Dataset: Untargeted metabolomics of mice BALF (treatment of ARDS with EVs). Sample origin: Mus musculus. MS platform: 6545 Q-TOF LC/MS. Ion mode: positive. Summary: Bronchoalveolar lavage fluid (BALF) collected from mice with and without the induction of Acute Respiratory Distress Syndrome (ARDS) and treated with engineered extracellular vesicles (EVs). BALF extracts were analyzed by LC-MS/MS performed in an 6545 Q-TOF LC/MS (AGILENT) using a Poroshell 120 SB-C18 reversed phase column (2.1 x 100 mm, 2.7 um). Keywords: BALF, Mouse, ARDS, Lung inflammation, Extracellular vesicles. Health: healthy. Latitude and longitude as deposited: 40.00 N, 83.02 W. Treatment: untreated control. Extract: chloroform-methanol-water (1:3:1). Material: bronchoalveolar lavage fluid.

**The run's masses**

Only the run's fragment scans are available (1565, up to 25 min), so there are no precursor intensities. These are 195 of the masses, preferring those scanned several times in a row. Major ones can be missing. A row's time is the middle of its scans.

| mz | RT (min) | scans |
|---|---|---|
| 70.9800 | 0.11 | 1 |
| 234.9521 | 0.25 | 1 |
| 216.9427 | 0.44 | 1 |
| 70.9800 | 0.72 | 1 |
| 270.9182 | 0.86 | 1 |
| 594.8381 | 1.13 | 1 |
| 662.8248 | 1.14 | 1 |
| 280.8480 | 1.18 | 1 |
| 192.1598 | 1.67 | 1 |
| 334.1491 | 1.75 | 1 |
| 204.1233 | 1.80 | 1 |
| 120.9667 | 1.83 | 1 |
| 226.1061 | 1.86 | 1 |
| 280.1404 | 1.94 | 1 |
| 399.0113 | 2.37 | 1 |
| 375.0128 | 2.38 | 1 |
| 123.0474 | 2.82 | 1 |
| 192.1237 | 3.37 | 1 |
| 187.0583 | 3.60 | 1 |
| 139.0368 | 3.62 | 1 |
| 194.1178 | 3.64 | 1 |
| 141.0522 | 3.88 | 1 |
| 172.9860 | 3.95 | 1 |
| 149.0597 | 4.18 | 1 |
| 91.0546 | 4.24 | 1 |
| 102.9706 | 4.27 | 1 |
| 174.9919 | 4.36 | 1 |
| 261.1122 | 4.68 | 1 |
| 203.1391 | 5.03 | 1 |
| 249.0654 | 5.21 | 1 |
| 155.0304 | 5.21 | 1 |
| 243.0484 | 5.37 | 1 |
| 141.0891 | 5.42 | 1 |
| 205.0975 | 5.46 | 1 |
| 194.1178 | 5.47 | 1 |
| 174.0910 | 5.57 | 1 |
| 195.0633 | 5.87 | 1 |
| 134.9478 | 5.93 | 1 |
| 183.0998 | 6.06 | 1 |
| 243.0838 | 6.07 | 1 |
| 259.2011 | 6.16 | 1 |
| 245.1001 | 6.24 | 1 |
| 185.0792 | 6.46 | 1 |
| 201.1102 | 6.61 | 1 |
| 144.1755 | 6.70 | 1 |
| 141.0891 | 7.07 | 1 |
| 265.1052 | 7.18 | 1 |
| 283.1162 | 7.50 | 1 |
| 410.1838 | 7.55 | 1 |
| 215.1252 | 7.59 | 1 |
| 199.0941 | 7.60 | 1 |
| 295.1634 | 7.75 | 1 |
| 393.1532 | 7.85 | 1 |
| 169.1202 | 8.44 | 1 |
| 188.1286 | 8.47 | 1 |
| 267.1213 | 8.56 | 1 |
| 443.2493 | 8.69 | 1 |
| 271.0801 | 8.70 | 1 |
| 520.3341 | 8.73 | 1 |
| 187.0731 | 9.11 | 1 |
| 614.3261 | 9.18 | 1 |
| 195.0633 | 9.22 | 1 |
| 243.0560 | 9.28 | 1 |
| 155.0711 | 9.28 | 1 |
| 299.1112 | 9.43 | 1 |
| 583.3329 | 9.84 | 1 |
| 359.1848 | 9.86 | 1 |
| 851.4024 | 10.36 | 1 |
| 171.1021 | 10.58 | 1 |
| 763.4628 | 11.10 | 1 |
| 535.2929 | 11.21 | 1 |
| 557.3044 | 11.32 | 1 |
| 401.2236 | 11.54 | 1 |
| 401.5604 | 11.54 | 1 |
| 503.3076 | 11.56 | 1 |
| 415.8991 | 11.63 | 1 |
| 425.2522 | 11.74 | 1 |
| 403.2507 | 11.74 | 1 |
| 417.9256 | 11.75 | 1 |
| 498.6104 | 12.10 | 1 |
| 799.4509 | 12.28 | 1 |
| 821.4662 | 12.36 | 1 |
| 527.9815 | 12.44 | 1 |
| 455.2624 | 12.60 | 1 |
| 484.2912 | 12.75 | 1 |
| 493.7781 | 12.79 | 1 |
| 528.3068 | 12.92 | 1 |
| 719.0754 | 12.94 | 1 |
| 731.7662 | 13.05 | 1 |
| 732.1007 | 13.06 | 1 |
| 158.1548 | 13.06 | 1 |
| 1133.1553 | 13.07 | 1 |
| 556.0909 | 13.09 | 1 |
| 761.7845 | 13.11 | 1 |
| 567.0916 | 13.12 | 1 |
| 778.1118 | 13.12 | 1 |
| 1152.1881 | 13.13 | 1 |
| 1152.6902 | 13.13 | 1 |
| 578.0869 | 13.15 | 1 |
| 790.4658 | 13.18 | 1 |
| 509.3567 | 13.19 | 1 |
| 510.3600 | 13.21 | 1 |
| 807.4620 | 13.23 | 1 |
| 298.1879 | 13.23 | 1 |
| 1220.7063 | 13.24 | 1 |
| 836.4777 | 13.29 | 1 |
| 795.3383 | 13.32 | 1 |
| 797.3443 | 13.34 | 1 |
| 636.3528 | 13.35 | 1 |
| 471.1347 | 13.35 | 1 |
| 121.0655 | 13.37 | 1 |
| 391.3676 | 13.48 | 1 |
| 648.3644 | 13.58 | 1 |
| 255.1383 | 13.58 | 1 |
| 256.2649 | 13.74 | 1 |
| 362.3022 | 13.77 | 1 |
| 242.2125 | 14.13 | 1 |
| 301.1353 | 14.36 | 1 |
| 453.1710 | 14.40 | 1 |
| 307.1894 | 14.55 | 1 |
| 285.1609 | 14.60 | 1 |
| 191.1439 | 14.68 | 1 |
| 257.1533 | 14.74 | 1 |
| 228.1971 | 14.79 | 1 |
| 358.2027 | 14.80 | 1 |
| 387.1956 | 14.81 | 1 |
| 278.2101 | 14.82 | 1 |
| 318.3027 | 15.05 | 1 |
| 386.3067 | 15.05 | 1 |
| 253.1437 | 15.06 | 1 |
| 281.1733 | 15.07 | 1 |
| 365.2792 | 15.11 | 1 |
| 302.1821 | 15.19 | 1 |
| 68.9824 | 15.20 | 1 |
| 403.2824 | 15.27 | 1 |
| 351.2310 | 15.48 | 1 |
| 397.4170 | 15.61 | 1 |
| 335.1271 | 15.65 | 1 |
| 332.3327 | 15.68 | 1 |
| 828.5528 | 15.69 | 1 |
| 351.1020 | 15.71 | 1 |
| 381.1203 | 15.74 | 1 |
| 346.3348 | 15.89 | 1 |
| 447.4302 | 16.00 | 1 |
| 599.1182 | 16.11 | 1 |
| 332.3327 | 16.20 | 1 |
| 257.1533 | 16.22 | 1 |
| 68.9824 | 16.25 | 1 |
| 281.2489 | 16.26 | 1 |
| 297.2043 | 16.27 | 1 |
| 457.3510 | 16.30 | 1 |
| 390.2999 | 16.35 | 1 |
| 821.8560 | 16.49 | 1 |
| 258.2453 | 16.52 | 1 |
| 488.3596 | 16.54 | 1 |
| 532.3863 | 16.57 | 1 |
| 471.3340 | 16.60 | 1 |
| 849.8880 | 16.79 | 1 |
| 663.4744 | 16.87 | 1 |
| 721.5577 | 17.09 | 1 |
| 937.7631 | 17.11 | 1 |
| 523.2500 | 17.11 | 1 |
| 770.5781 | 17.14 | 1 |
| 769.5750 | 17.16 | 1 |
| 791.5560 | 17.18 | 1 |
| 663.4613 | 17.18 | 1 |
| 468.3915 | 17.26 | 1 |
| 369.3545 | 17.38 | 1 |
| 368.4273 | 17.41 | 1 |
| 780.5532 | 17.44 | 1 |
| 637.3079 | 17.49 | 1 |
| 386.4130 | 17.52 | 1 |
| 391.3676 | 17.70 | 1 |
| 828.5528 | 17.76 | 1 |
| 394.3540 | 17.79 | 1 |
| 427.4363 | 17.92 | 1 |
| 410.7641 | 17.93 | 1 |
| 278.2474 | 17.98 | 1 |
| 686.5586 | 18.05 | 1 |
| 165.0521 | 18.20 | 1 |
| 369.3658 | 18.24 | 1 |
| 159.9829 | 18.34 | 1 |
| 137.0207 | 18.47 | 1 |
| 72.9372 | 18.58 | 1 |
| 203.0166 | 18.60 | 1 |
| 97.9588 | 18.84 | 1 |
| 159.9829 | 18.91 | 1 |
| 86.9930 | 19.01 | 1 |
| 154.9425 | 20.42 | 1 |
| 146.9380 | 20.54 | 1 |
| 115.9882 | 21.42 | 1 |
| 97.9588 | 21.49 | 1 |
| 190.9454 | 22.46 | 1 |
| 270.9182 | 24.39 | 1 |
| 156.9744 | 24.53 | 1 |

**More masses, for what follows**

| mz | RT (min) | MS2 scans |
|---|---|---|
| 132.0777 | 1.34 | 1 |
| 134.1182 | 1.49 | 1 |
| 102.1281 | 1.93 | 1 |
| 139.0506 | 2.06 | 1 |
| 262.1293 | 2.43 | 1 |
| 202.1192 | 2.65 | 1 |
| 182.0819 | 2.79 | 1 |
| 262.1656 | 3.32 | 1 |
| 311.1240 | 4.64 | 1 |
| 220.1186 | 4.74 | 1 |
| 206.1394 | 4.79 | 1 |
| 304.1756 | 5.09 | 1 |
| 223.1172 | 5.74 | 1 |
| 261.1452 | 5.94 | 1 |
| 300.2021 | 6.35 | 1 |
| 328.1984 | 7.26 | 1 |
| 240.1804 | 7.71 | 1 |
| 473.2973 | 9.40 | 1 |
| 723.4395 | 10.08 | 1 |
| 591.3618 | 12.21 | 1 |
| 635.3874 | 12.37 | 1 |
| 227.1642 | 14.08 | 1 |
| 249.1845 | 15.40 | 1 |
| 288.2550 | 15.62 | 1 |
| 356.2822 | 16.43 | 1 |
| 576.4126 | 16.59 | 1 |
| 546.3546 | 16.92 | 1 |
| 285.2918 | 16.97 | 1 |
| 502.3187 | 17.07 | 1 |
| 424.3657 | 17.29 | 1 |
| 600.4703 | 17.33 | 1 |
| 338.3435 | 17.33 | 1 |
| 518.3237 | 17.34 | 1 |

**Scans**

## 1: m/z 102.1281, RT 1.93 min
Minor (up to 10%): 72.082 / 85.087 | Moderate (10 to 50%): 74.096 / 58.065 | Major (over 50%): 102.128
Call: [M+H]+ of C6H15N, probably Triethylamine, CCN(CC)CC. Estimated probability 0.77. Likely class: Organonitrogen compounds.
Chance of each structure for C6H15N [M+H]+: Triethylamine, CCN(CC)CC: 77% | none of these: 23%
Assigned peaks: m/z 58.065 C3H8N+ | m/z 74.096 C4H12N+ | m/z 102.128 C6H16N+ precursor

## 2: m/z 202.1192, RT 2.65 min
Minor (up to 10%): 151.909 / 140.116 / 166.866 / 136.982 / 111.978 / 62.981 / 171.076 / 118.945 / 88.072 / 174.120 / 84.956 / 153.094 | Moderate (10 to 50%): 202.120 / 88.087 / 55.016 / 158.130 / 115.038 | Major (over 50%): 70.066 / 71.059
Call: [M+H]+ of C8H15N3O3. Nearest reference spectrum 2-Oxo-5-(3,3-dimethylguanidine-1-yl)pentanoic acid, CN(C)C(=N)NCCCC(=O)C(=O)O; the fit is partial, so an isomer is as likely.
Assigned peaks: m/z 70.066 C4H8N+ | m/z 71.059 C3H7N2+ | m/z 88.087 C3H10N3+ | m/z 115.038 C5H7O3+ | m/z 158.130 C7H16N3O+ | m/z 202.120 C8H16N3O3+ precursor

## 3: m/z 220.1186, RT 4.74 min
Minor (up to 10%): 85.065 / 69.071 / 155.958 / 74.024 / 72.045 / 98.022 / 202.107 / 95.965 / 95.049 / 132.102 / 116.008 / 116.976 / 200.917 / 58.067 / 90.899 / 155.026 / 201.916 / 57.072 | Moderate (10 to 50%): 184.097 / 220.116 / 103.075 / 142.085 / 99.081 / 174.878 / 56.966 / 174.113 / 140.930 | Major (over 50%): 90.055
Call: Level 3: C9H17NO5 | [M+H]+ | pantothenic acid or isomer | CC(C)(CO)C(O)C(=O)NCCC(=O)O. Compound class: Organic oxygen compounds / Organooxygen compounds.
Assigned peaks: m/z 69.071 C5H9+ | m/z 72.045 C3H6NO+ | m/z 85.065 C5H9O+ | m/z 90.055 C3H8NO2+ | m/z 95.049 C6H7O+ | m/z 103.075 C5H11O2+ | m/z 142.085 C7H12NO2+ | m/z 174.113 C8H16NO3+ | m/z 184.097 C9H14NO3+ | m/z 202.107 C9H16NO4+ | m/z 220.116 C9H18NO5+ precursor

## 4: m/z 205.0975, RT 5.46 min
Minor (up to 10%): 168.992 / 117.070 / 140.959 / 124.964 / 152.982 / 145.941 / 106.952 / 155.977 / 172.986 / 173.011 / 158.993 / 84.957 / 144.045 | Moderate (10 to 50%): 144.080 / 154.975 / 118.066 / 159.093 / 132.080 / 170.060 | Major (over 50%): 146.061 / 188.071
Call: [M+H]+, C11H12N2O2, NC(Cc1c[nH]c2ccccc12)C(=O)O, Tryptophan [level 2] The spectrum does not separate it from O=C(O)CNCc1c[nH]c2ccccc12. Belongs to Indoles and derivatives.
Assigned peaks: m/z 117.070 C9H9+ | m/z 118.066 C8H8N+ | m/z 132.080 C9H10N+ | m/z 144.045 C9H6NO+ | m/z 144.080 C10H10N+ | m/z 146.061 C9H8NO+ | m/z 170.060 C11H8NO+ | m/z 188.071 C11H10NO2+

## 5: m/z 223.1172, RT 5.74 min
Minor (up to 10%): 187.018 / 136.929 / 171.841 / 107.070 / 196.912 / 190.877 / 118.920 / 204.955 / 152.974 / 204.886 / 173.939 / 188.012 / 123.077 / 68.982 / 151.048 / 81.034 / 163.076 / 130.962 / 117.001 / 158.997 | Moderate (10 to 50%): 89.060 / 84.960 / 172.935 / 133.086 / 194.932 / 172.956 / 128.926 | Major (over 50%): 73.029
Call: [M+H]+ of C9H18O6, probably 2-[2-[2-(2-hydroxyethoxy)ethoxy]ethoxy]ethyl formate, O=COCCOCCOCCOCCO. Estimated probability 0.72. Likely class: Carboxylic acids and derivatives. This scan alone may not settle the call.
Chance of each structure for C9H18O6 [M+H]+: 2-[2-[2-(2-hydroxyethoxy)ethoxy]ethoxy]ethyl formate, O=COCCOCCOCCOCCO: 72% | none of these: 28%
Assigned peaks: m/z 73.029 C3H5O2+ | m/z 81.034 C5H5O+ | m/z 89.060 C4H9O2+ | m/z 107.070 C4H11O3+ | m/z 133.086 C6H13O3+

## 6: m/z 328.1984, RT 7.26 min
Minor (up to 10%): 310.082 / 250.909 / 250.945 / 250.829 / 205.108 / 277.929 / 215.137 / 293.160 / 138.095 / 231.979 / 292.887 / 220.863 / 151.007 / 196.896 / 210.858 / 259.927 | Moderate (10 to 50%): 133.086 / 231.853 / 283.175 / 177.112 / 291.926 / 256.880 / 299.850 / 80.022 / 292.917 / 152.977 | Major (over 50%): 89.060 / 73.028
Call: [M+NH4]+ of C13H26O8, probably O=COCCOCCOCCOCCOCCOCCO. Estimated probability 0.70. Likely class: Carboxylic acids and derivatives. This scan alone may not settle the call.
Chance of each structure for C13H26O8 [M+NH4]+: O=COCCOCCOCCOCCOCCOCCO: 70% | none of these: 30%
Assigned peaks: m/z 73.028 C3H5O2+ | m/z 89.060 C4H9O2+ | m/z 133.086 C6H13O3+ | m/z 177.112 C8H17O4+ | m/z 283.175 C12H27O7+ | m/z 293.160 C13H25O7+

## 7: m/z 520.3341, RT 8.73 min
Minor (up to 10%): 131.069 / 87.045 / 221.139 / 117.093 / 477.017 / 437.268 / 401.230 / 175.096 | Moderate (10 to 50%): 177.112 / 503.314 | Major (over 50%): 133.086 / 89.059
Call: [M+NH4]+, C22H46O12, OCCOCCOCCOCCOCCOCCOCCOCCOCCOCCOCCO, undecaethylene glycol [level 2]. (Organic oxygen compounds > Organooxygen compounds).
Assigned peaks: m/z 87.045 C4H7O2+ | m/z 89.059 C4H9O2+ | m/z 133.086 C6H13O3+ | m/z 175.096 C8H15O4+ | m/z 177.112 C8H17O4+ | m/z 221.139 C10H21O5+

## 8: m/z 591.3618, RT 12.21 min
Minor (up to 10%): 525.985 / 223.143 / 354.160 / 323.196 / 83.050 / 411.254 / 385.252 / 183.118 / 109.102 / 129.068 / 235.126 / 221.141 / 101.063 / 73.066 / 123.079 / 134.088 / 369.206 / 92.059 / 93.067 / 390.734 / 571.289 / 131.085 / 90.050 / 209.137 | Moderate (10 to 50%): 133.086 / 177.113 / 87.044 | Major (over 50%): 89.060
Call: [M+H]+ of C26H54O14, probably HO-PEG13-OH, OCCOCCOCCOCCOCCOCCOCCOCCOCCOCCOCCOCCOCCO. Estimated probability 0.90. Likely class: Organooxygen compounds.
Chance of each structure for C26H54O14 [M+H]+: HO-PEG13-OH, OCCOCCOCCOCCOCCOCCOCCOCCOCCOCCOCCOCCOCCO: 90% | none of these: 10%
Assigned peaks: m/z 73.066 C4H9O+ | m/z 83.050 C5H7O+ | m/z 87.044 C4H7O2+ | m/z 89.060 C4H9O2+ | m/z 109.102 C8H13+ | m/z 133.086 C6H13O3+ | m/z 177.113 C8H17O4+ | m/z 183.118 C14H15+

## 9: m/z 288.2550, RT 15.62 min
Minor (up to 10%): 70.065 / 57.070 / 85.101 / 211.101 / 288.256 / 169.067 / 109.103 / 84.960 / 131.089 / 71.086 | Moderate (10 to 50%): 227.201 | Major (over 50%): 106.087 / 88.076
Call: Putatively Lauryl diethanolamide (C16H33NO3, [M+H]+): CCCCCCCCCCCC(=O)N(CCO)CCO Chain isomers are possible. Compound class: Fatty Acyls.
Assigned peaks: m/z 57.070 C4H9+ | m/z 70.065 C4H8N+ | m/z 71.086 C5H11+ | m/z 85.101 C6H13+ | m/z 88.076 C4H10NO+ | m/z 106.087 C4H12NO2+ | m/z 227.201 C14H27O2+ | m/z 288.256 C16H34NO3+ precursor

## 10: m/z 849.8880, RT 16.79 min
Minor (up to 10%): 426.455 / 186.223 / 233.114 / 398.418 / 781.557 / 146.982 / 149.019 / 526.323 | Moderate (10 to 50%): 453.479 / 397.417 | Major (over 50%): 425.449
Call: Tentatively 1-dodecyl-3-tetradecylurea, CCCCCCCCCCCCCCNC(=O)NCCCCCCCCCCCC or a related isomer (C27H56N2O, [2M+H]+). Estimated probability 0.62. Likely class: Organic carbonic acids and derivatives. Another ion of the same compound would help confirm this.
Assigned peaks: m/z 186.223 C12H28N+ | m/z 397.417 C25H53N2O+ | m/z 425.449 C27H57N2O+ | m/z 453.479 C29H61N2O+

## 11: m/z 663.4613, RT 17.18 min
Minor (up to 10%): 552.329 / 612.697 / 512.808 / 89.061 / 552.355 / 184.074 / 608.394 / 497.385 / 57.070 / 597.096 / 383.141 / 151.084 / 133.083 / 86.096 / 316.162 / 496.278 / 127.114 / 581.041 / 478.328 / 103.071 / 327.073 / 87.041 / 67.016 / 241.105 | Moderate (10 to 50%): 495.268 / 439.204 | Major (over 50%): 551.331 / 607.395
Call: [M+H]+ of C42H63O4P; best candidate, uncertain: Tris(2,4-di-tert-butylphenyl)phosphate, CC(C)(C)c1ccc(OP(=O)(Oc2ccc(C(C)(C)C)cc2C(C)(C)C)Oc2ccc(C(C)(C)C)cc2C(C)(C)C)c(C(C)(C)C)c1. This scan alone may not settle the call. Estimated probability 0.58.
Chance of each structure for C42H63O4P [M+H]+: Tris(2,4-di-tert-butylphenyl)phosphate, CC(C)(C)c1ccc(OP(=O)(Oc2ccc(C(C)(C)C)cc2C(C)(C)C)Oc2ccc(C(C)(C)C)cc2C(C)(C)C)c(C(C)(C)C)c1: 58% | none of these: 42%
Assigned peaks: m/z 57.070 C4H9+ | m/z 383.141 C22H24O4P+ | m/z 439.204 C26H32O4P+ | m/z 495.268 C30H40O4P+ | m/z 551.331 C34H48O4P+ | m/z 607.395 C38H56O4P+

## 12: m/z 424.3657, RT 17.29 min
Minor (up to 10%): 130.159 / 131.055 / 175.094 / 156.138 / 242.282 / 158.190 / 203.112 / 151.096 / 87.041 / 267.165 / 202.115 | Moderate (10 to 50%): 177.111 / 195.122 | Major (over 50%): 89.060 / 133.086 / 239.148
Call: [M+NH4]+ of C22H46O6; probably Laureth-5, CCCCCCCCCCCCOCCOCCOCCOCCOCCO or a near isomer. Estimated probability 0.76. Likely class: Organooxygen compounds.
Chance of each structure for C22H46O6 [M+NH4]+: Laureth-5, CCCCCCCCCCCCOCCOCCOCCOCCOCCO: 48% | CCCCCCCCCCC(C)OCCOCCOCCOCCOCCO: 17% | CCCCCCCCCC(CC)OCCOCCOCCOCCOCCO: 9% | CCCCCCCC(CCCC)OCCOCCOCCOCCOCCO: 4% | none of these: 22%
Assigned peaks: m/z 156.138 C9H18NO+ | m/z 158.190 C10H24N+ | m/z 195.122 C8H19O5+ | m/z 239.148 C10H23O6+

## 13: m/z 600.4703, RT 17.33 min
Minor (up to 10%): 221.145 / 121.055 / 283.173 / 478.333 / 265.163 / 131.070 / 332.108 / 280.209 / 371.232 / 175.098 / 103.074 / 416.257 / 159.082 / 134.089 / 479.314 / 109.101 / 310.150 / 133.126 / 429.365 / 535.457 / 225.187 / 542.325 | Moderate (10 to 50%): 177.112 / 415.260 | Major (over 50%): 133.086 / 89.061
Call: Tentatively Polidocanol, CCCCCCCCCCCCOCCOCCOCCOCCOCCOCCOCCOCCOCCO or a related isomer (C30H62O10, [M+NH4]+). Estimated probability 0.69. Likely class: Organooxygen compounds.
Assigned peaks: m/z 89.061 C4H9O2+ | m/z 131.070 C6H11O3+ | m/z 133.086 C6H13O3+ | m/z 175.098 C8H15O4+ | m/z 177.112 C8H17O4+ | m/z 265.163 C12H25O6+

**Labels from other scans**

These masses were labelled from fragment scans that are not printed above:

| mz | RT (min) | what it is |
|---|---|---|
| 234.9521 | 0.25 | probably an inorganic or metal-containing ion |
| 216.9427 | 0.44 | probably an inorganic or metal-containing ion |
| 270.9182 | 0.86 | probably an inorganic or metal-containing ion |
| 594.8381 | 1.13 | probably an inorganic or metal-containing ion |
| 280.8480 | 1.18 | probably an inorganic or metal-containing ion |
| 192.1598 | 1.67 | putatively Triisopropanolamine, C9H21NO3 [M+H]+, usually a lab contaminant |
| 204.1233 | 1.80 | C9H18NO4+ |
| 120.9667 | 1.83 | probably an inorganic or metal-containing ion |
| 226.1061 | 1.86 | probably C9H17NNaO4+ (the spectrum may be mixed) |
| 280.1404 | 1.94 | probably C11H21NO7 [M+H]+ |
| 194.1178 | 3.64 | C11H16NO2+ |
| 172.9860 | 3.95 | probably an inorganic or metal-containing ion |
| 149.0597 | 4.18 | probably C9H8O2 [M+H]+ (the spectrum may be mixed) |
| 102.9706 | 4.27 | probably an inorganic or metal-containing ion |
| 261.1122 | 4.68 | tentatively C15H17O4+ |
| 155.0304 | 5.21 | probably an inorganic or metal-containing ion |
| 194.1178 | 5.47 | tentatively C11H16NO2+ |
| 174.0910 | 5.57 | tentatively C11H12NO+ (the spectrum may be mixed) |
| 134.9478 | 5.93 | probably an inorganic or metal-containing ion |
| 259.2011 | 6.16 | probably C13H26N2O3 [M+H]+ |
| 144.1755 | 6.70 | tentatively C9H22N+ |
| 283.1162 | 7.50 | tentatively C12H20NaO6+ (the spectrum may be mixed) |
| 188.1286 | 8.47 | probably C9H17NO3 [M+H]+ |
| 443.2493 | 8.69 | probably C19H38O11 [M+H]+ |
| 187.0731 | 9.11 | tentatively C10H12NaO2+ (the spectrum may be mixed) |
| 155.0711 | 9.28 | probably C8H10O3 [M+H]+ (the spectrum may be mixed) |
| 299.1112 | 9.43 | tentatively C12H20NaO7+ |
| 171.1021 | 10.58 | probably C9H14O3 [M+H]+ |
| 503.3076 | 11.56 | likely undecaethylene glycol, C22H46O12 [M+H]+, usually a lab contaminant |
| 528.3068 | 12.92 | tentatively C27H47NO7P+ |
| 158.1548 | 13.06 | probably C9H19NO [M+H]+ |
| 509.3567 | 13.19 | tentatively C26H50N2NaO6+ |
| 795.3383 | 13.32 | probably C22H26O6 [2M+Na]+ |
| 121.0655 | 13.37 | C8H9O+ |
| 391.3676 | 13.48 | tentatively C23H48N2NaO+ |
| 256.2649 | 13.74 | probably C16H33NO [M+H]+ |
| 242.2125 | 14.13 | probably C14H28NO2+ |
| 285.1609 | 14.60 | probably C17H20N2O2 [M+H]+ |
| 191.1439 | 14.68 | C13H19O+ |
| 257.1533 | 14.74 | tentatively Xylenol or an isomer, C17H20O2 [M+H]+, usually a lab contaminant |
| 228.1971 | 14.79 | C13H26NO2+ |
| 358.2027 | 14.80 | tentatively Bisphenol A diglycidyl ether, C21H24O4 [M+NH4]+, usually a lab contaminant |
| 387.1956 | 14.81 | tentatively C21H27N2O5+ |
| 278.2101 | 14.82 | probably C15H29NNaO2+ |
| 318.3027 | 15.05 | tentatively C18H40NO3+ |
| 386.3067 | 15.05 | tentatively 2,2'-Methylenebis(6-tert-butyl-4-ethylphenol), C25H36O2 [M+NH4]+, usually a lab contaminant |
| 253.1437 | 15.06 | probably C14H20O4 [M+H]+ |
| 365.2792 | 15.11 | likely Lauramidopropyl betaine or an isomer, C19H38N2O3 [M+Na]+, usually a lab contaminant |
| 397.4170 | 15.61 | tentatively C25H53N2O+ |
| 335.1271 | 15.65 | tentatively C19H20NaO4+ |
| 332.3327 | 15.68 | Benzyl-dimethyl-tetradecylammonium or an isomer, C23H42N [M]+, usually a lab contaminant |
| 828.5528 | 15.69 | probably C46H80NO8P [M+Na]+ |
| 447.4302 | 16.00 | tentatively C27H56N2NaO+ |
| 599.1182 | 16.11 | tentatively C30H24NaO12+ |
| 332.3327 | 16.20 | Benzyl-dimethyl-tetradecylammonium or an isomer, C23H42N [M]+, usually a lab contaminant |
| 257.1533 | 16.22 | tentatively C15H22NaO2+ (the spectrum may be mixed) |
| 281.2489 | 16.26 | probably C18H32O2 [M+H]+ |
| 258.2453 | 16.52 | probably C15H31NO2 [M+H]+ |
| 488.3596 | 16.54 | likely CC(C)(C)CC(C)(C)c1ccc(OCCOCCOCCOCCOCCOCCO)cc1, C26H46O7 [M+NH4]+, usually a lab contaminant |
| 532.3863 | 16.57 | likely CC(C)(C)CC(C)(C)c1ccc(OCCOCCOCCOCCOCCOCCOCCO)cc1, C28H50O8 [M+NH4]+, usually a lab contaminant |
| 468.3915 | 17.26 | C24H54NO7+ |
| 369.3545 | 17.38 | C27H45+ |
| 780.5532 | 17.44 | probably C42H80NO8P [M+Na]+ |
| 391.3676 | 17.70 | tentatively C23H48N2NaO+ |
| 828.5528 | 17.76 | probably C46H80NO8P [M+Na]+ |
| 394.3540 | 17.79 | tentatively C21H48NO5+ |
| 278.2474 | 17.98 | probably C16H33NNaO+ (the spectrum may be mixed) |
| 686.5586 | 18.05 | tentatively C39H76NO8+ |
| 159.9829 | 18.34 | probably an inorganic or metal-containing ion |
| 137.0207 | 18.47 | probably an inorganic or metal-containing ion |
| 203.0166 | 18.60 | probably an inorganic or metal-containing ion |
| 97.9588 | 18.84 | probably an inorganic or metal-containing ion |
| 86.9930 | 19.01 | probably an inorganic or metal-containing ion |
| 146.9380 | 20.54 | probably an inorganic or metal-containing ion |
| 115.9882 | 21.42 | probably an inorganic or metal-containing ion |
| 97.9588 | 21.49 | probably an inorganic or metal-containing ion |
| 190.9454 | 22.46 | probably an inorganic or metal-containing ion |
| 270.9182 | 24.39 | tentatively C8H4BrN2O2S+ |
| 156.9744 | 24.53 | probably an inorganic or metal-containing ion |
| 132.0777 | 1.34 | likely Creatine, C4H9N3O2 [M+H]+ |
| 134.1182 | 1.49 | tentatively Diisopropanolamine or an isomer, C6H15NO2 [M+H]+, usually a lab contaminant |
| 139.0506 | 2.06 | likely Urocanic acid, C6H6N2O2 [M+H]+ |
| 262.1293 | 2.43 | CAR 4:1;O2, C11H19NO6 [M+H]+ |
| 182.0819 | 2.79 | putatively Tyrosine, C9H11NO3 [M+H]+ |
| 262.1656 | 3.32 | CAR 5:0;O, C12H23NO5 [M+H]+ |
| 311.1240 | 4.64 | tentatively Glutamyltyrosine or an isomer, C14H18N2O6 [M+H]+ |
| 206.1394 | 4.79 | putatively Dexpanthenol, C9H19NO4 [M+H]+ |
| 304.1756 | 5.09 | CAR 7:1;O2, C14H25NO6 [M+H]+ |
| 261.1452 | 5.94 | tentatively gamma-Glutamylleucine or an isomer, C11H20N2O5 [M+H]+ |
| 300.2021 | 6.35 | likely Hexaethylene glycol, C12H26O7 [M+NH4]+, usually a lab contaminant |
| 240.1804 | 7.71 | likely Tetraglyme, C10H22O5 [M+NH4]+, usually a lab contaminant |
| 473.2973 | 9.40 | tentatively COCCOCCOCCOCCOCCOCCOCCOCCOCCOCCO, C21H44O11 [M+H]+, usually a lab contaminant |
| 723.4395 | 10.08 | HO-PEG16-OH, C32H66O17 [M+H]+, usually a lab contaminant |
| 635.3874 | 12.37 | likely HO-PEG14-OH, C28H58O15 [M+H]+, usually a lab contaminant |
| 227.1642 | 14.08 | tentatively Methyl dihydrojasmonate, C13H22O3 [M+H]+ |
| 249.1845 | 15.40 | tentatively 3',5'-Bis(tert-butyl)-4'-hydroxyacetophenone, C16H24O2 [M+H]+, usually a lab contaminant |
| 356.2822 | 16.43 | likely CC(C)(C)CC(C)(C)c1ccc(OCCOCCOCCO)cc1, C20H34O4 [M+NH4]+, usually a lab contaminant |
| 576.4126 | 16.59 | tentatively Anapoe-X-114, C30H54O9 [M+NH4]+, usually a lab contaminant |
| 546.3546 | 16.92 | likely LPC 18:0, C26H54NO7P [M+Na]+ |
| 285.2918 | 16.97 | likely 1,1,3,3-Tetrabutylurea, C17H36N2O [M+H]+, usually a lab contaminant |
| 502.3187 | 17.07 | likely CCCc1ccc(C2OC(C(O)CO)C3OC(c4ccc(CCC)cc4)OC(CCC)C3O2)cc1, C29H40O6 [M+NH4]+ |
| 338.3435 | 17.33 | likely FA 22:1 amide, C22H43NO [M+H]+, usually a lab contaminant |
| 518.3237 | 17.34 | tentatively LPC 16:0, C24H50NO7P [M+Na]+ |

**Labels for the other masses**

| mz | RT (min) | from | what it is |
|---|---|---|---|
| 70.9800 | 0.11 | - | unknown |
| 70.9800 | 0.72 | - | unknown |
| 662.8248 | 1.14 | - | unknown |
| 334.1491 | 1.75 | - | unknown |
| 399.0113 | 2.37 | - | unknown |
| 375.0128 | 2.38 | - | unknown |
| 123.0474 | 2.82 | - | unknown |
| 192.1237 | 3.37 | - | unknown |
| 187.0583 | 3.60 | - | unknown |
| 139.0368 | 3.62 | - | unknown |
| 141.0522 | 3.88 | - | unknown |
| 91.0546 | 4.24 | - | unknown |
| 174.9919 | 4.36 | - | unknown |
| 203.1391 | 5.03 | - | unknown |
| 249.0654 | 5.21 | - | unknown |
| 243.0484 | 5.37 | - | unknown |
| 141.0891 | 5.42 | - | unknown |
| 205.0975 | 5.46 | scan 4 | putatively Tryptophan or an isomer, C11H12N2O2 [M+H]+ |
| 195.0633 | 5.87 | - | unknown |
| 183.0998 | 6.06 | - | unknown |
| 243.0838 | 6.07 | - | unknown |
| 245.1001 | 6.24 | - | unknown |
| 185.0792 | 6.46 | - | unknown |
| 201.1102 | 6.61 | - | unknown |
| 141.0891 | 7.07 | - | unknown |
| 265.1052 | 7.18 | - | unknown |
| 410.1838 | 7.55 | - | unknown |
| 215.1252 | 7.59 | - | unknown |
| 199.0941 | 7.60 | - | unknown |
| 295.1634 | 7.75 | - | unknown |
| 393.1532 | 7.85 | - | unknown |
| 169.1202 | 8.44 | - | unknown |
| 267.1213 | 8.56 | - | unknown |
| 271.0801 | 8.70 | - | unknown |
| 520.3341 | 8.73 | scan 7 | putatively undecaethylene glycol, C22H46O12 [M+NH4]+, usually a lab contaminant |
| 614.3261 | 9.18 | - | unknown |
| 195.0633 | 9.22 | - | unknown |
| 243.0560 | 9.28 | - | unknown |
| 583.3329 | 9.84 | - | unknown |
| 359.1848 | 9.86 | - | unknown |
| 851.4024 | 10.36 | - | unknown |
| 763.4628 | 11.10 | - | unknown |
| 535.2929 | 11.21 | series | likely a PEG-type polymer or detergent, in a series with steps of C2H4O |
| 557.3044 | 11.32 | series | likely a PEG-type polymer or detergent, in a series with steps of C2H4O |
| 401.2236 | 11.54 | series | likely a PEG-type polymer or detergent, in a series with steps of C2H4O |
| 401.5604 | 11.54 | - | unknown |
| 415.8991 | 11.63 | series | likely a PEG-type polymer or detergent, in a series with steps of C2H4O |
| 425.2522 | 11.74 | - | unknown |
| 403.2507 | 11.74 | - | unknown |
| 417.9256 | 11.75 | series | likely a PEG-type polymer or detergent, in a series with steps of C2H4O |
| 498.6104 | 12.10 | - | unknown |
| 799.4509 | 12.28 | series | likely a PEG-type polymer or detergent, in a series with steps of C2H4O |
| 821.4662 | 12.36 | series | likely a PEG-type polymer or detergent, in a series with steps of C2H4O |
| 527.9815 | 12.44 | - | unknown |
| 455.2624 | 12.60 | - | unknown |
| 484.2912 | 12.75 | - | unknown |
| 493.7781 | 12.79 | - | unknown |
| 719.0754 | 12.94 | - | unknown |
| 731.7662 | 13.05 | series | likely a PEG-type polymer or detergent, in a series with steps of C2H4O |
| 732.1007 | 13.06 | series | likely a PEG-type polymer or detergent, in a series with steps of C2H4O |
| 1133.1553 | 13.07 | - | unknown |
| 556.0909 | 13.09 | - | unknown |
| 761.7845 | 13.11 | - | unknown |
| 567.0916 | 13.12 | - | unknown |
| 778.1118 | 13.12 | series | likely a PEG-type polymer or detergent, in a series with steps of C2H4O |
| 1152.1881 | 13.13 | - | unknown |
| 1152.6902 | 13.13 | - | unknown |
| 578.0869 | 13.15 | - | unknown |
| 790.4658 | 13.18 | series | likely a PEG-type polymer or detergent, in a series with steps of C2H4O |
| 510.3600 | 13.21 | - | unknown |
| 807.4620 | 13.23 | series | likely a PEG-type polymer or detergent, in a series with steps of C2H4O |
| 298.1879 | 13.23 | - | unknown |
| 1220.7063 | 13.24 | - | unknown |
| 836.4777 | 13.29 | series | likely a PEG-type polymer or detergent, in a series with steps of C2H4O |
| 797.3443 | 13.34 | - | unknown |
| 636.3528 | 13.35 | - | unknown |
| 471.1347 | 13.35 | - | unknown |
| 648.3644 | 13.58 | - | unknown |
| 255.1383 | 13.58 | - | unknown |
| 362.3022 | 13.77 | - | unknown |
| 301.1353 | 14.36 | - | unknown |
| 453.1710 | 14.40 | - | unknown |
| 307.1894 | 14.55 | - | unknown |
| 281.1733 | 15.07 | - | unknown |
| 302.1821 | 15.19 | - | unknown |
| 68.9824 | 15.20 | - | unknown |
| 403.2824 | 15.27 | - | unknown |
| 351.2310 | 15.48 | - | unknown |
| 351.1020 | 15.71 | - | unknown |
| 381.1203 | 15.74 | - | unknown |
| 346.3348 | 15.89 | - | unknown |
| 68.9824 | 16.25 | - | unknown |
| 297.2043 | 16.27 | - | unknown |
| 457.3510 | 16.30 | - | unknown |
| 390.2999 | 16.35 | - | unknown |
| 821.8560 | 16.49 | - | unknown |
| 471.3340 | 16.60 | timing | probably [M+H]+ of the molecule that gives 488.3596 (C26H46O7), usually a lab contaminant |
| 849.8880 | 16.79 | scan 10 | tentatively 1-dodecyl-3-tetradecylurea or an isomer, C27H56N2O [2M+H]+, usually a lab contaminant |
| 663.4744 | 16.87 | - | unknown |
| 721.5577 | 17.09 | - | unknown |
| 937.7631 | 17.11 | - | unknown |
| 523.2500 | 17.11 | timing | probably [M+K]+ of the molecule that gives 502.3187 (C29H40O6) |
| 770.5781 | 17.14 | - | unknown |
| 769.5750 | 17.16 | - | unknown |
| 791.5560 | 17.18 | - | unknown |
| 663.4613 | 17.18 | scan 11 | tentatively Tris(2,4-di-tert-butylphenyl)phosphate, C42H63O4P [M+H]+, usually a lab contaminant |
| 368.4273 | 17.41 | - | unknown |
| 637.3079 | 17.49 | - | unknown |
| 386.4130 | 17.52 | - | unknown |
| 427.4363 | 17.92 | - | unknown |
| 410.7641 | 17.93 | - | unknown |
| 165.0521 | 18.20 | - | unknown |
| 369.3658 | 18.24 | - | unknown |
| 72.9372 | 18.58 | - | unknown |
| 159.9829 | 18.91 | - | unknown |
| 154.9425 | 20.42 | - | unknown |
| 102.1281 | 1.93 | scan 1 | likely Triethylamine, C6H15N [M+H]+, usually a lab contaminant |
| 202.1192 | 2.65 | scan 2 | tentatively 2-Oxo-5-(3,3-dimethylguanidine-1-yl)pentanoic acid or an isomer, C8H15N3O3 [M+H]+ |
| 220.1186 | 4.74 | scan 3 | tentatively pantothenic acid or an isomer, C9H17NO5 [M+H]+ |
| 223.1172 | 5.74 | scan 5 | likely 2-[2-[2-(2-hydroxyethoxy)ethoxy]ethoxy]ethyl formate, C9H18O6 [M+H]+, usually a lab contaminant |
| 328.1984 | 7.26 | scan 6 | likely O=COCCOCCOCCOCCOCCOCCO, C13H26O8 [M+NH4]+, usually a lab contaminant |
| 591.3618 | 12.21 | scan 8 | likely HO-PEG13-OH, C26H54O14 [M+H]+, usually a lab contaminant |
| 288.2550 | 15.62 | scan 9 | putatively Lauryl diethanolamide or an isomer, C16H33NO3 [M+H]+, usually a lab contaminant |
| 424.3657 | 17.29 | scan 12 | likely Laureth-5 or an isomer, C22H46O6 [M+NH4]+, usually a lab contaminant |
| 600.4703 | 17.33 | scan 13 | tentatively Polidocanol or an isomer, C30H62O10 [M+NH4]+, usually a lab contaminant |

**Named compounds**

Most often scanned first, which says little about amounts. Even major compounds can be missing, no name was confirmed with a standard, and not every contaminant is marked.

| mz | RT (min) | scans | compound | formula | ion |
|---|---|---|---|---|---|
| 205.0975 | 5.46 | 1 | putatively Tryptophan or an isomer | C11H12N2O2 | [M+H]+ |
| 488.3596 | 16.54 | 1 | likely CC(C)(C)CC(C)(C)c1ccc(OCCOCCOCCOCCOCCOCCO)cc1, usually a lab contaminant | C26H46O7 | [M+NH4]+ |
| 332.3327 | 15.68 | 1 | Benzyl-dimethyl-tetradecylammonium or an isomer, usually a lab contaminant | C23H42N | [M]+ |
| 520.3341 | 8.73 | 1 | putatively undecaethylene glycol, usually a lab contaminant | C22H46O12 | [M+NH4]+ |
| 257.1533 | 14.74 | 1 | tentatively Xylenol or an isomer, usually a lab contaminant | C17H20O2 | [M+H]+ |
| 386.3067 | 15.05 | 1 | tentatively 2,2'-Methylenebis(6-tert-butyl-4-ethylphenol), usually a lab contaminant | C25H36O2 | [M+NH4]+ |
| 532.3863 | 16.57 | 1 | likely CC(C)(C)CC(C)(C)c1ccc(OCCOCCOCCOCCOCCOCCOCCO)cc1, usually a lab contaminant | C28H50O8 | [M+NH4]+ |
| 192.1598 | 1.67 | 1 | putatively Triisopropanolamine, usually a lab contaminant | C9H21NO3 | [M+H]+ |
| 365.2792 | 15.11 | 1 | likely Lauramidopropyl betaine or an isomer, usually a lab contaminant | C19H38N2O3 | [M+Na]+ |
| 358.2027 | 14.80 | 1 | tentatively Bisphenol A diglycidyl ether, usually a lab contaminant | C21H24O4 | [M+NH4]+ |
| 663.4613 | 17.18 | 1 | tentatively Tris(2,4-di-tert-butylphenyl)phosphate, usually a lab contaminant | C42H63O4P | [M+H]+ |
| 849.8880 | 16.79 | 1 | tentatively 1-dodecyl-3-tetradecylurea or an isomer, usually a lab contaminant | C27H56N2O | [2M+H]+ |
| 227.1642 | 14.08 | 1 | tentatively Methyl dihydrojasmonate | C13H22O3 | [M+H]+ |
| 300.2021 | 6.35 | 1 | likely Hexaethylene glycol, usually a lab contaminant | C12H26O7 | [M+NH4]+ |
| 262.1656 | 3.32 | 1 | CAR 5:0;O | C12H23NO5 | [M+H]+ |
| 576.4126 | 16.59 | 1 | tentatively Anapoe-X-114, usually a lab contaminant | C30H54O9 | [M+NH4]+ |
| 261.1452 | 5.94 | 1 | tentatively gamma-Glutamylleucine or an isomer | C11H20N2O5 | [M+H]+ |
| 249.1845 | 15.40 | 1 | tentatively 3',5'-Bis(tert-butyl)-4'-hydroxyacetophenone, usually a lab contaminant | C16H24O2 | [M+H]+ |
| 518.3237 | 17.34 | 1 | tentatively LPC 16:0 | C24H50NO7P | [M+Na]+ |
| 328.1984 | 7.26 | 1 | likely O=COCCOCCOCCOCCOCCOCCO, usually a lab contaminant | C13H26O8 | [M+NH4]+ |
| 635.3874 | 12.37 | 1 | likely HO-PEG14-OH, usually a lab contaminant | C28H58O15 | [M+H]+ |
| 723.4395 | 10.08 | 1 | HO-PEG16-OH, usually a lab contaminant | C32H66O17 | [M+H]+ |
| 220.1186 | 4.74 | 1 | tentatively pantothenic acid or an isomer | C9H17NO5 | [M+H]+ |
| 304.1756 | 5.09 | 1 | CAR 7:1;O2 | C14H25NO6 | [M+H]+ |
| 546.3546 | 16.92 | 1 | likely LPC 18:0 | C26H54NO7P | [M+Na]+ |
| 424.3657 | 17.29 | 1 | likely Laureth-5 or an isomer, usually a lab contaminant | C22H46O6 | [M+NH4]+ |
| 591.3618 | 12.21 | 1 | likely HO-PEG13-OH, usually a lab contaminant | C26H54O14 | [M+H]+ |
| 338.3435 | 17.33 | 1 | likely FA 22:1 amide, usually a lab contaminant | C22H43NO | [M+H]+ |
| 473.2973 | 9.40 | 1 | tentatively COCCOCCOCCOCCOCCOCCOCCOCCOCCOCCO, usually a lab contaminant | C21H44O11 | [M+H]+ |
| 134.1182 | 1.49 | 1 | tentatively Diisopropanolamine or an isomer, usually a lab contaminant | C6H15NO2 | [M+H]+ |
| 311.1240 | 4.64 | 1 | tentatively Glutamyltyrosine or an isomer | C14H18N2O6 | [M+H]+ |
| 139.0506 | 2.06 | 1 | likely Urocanic acid | C6H6N2O2 | [M+H]+ |
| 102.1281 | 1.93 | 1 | likely Triethylamine, usually a lab contaminant | C6H15N | [M+H]+ |
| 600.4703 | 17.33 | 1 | tentatively Polidocanol or an isomer, usually a lab contaminant | C30H62O10 | [M+NH4]+ |
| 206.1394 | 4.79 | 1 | putatively Dexpanthenol | C9H19NO4 | [M+H]+ |
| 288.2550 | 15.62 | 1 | putatively Lauryl diethanolamide or an isomer, usually a lab contaminant | C16H33NO3 | [M+H]+ |
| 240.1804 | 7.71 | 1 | likely Tetraglyme, usually a lab contaminant | C10H22O5 | [M+NH4]+ |
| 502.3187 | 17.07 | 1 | likely CCCc1ccc(C2OC(C(O)CO)C3OC(c4ccc(CCC)cc4)OC(CCC)C3O2)cc1 | C29H40O6 | [M+NH4]+ |
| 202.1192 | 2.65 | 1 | tentatively 2-Oxo-5-(3,3-dimethylguanidine-1-yl)pentanoic acid or an isomer | C8H15N3O3 | [M+H]+ |
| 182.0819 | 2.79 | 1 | putatively Tyrosine | C9H11NO3 | [M+H]+ |
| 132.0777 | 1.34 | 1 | likely Creatine | C4H9N3O2 | [M+H]+ |
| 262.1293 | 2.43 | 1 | CAR 4:1;O2 | C11H19NO6 | [M+H]+ |
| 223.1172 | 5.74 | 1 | likely 2-[2-[2-(2-hydroxyethoxy)ethoxy]ethoxy]ethyl formate, usually a lab contaminant | C9H18O6 | [M+H]+ |
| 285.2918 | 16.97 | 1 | likely 1,1,3,3-Tetrabutylurea, usually a lab contaminant | C17H36N2O | [M+H]+ |
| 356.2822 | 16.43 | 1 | likely CC(C)(C)CC(C)(C)c1ccc(OCCOCCOCCO)cc1, usually a lab contaminant | C20H34O4 | [M+NH4]+ |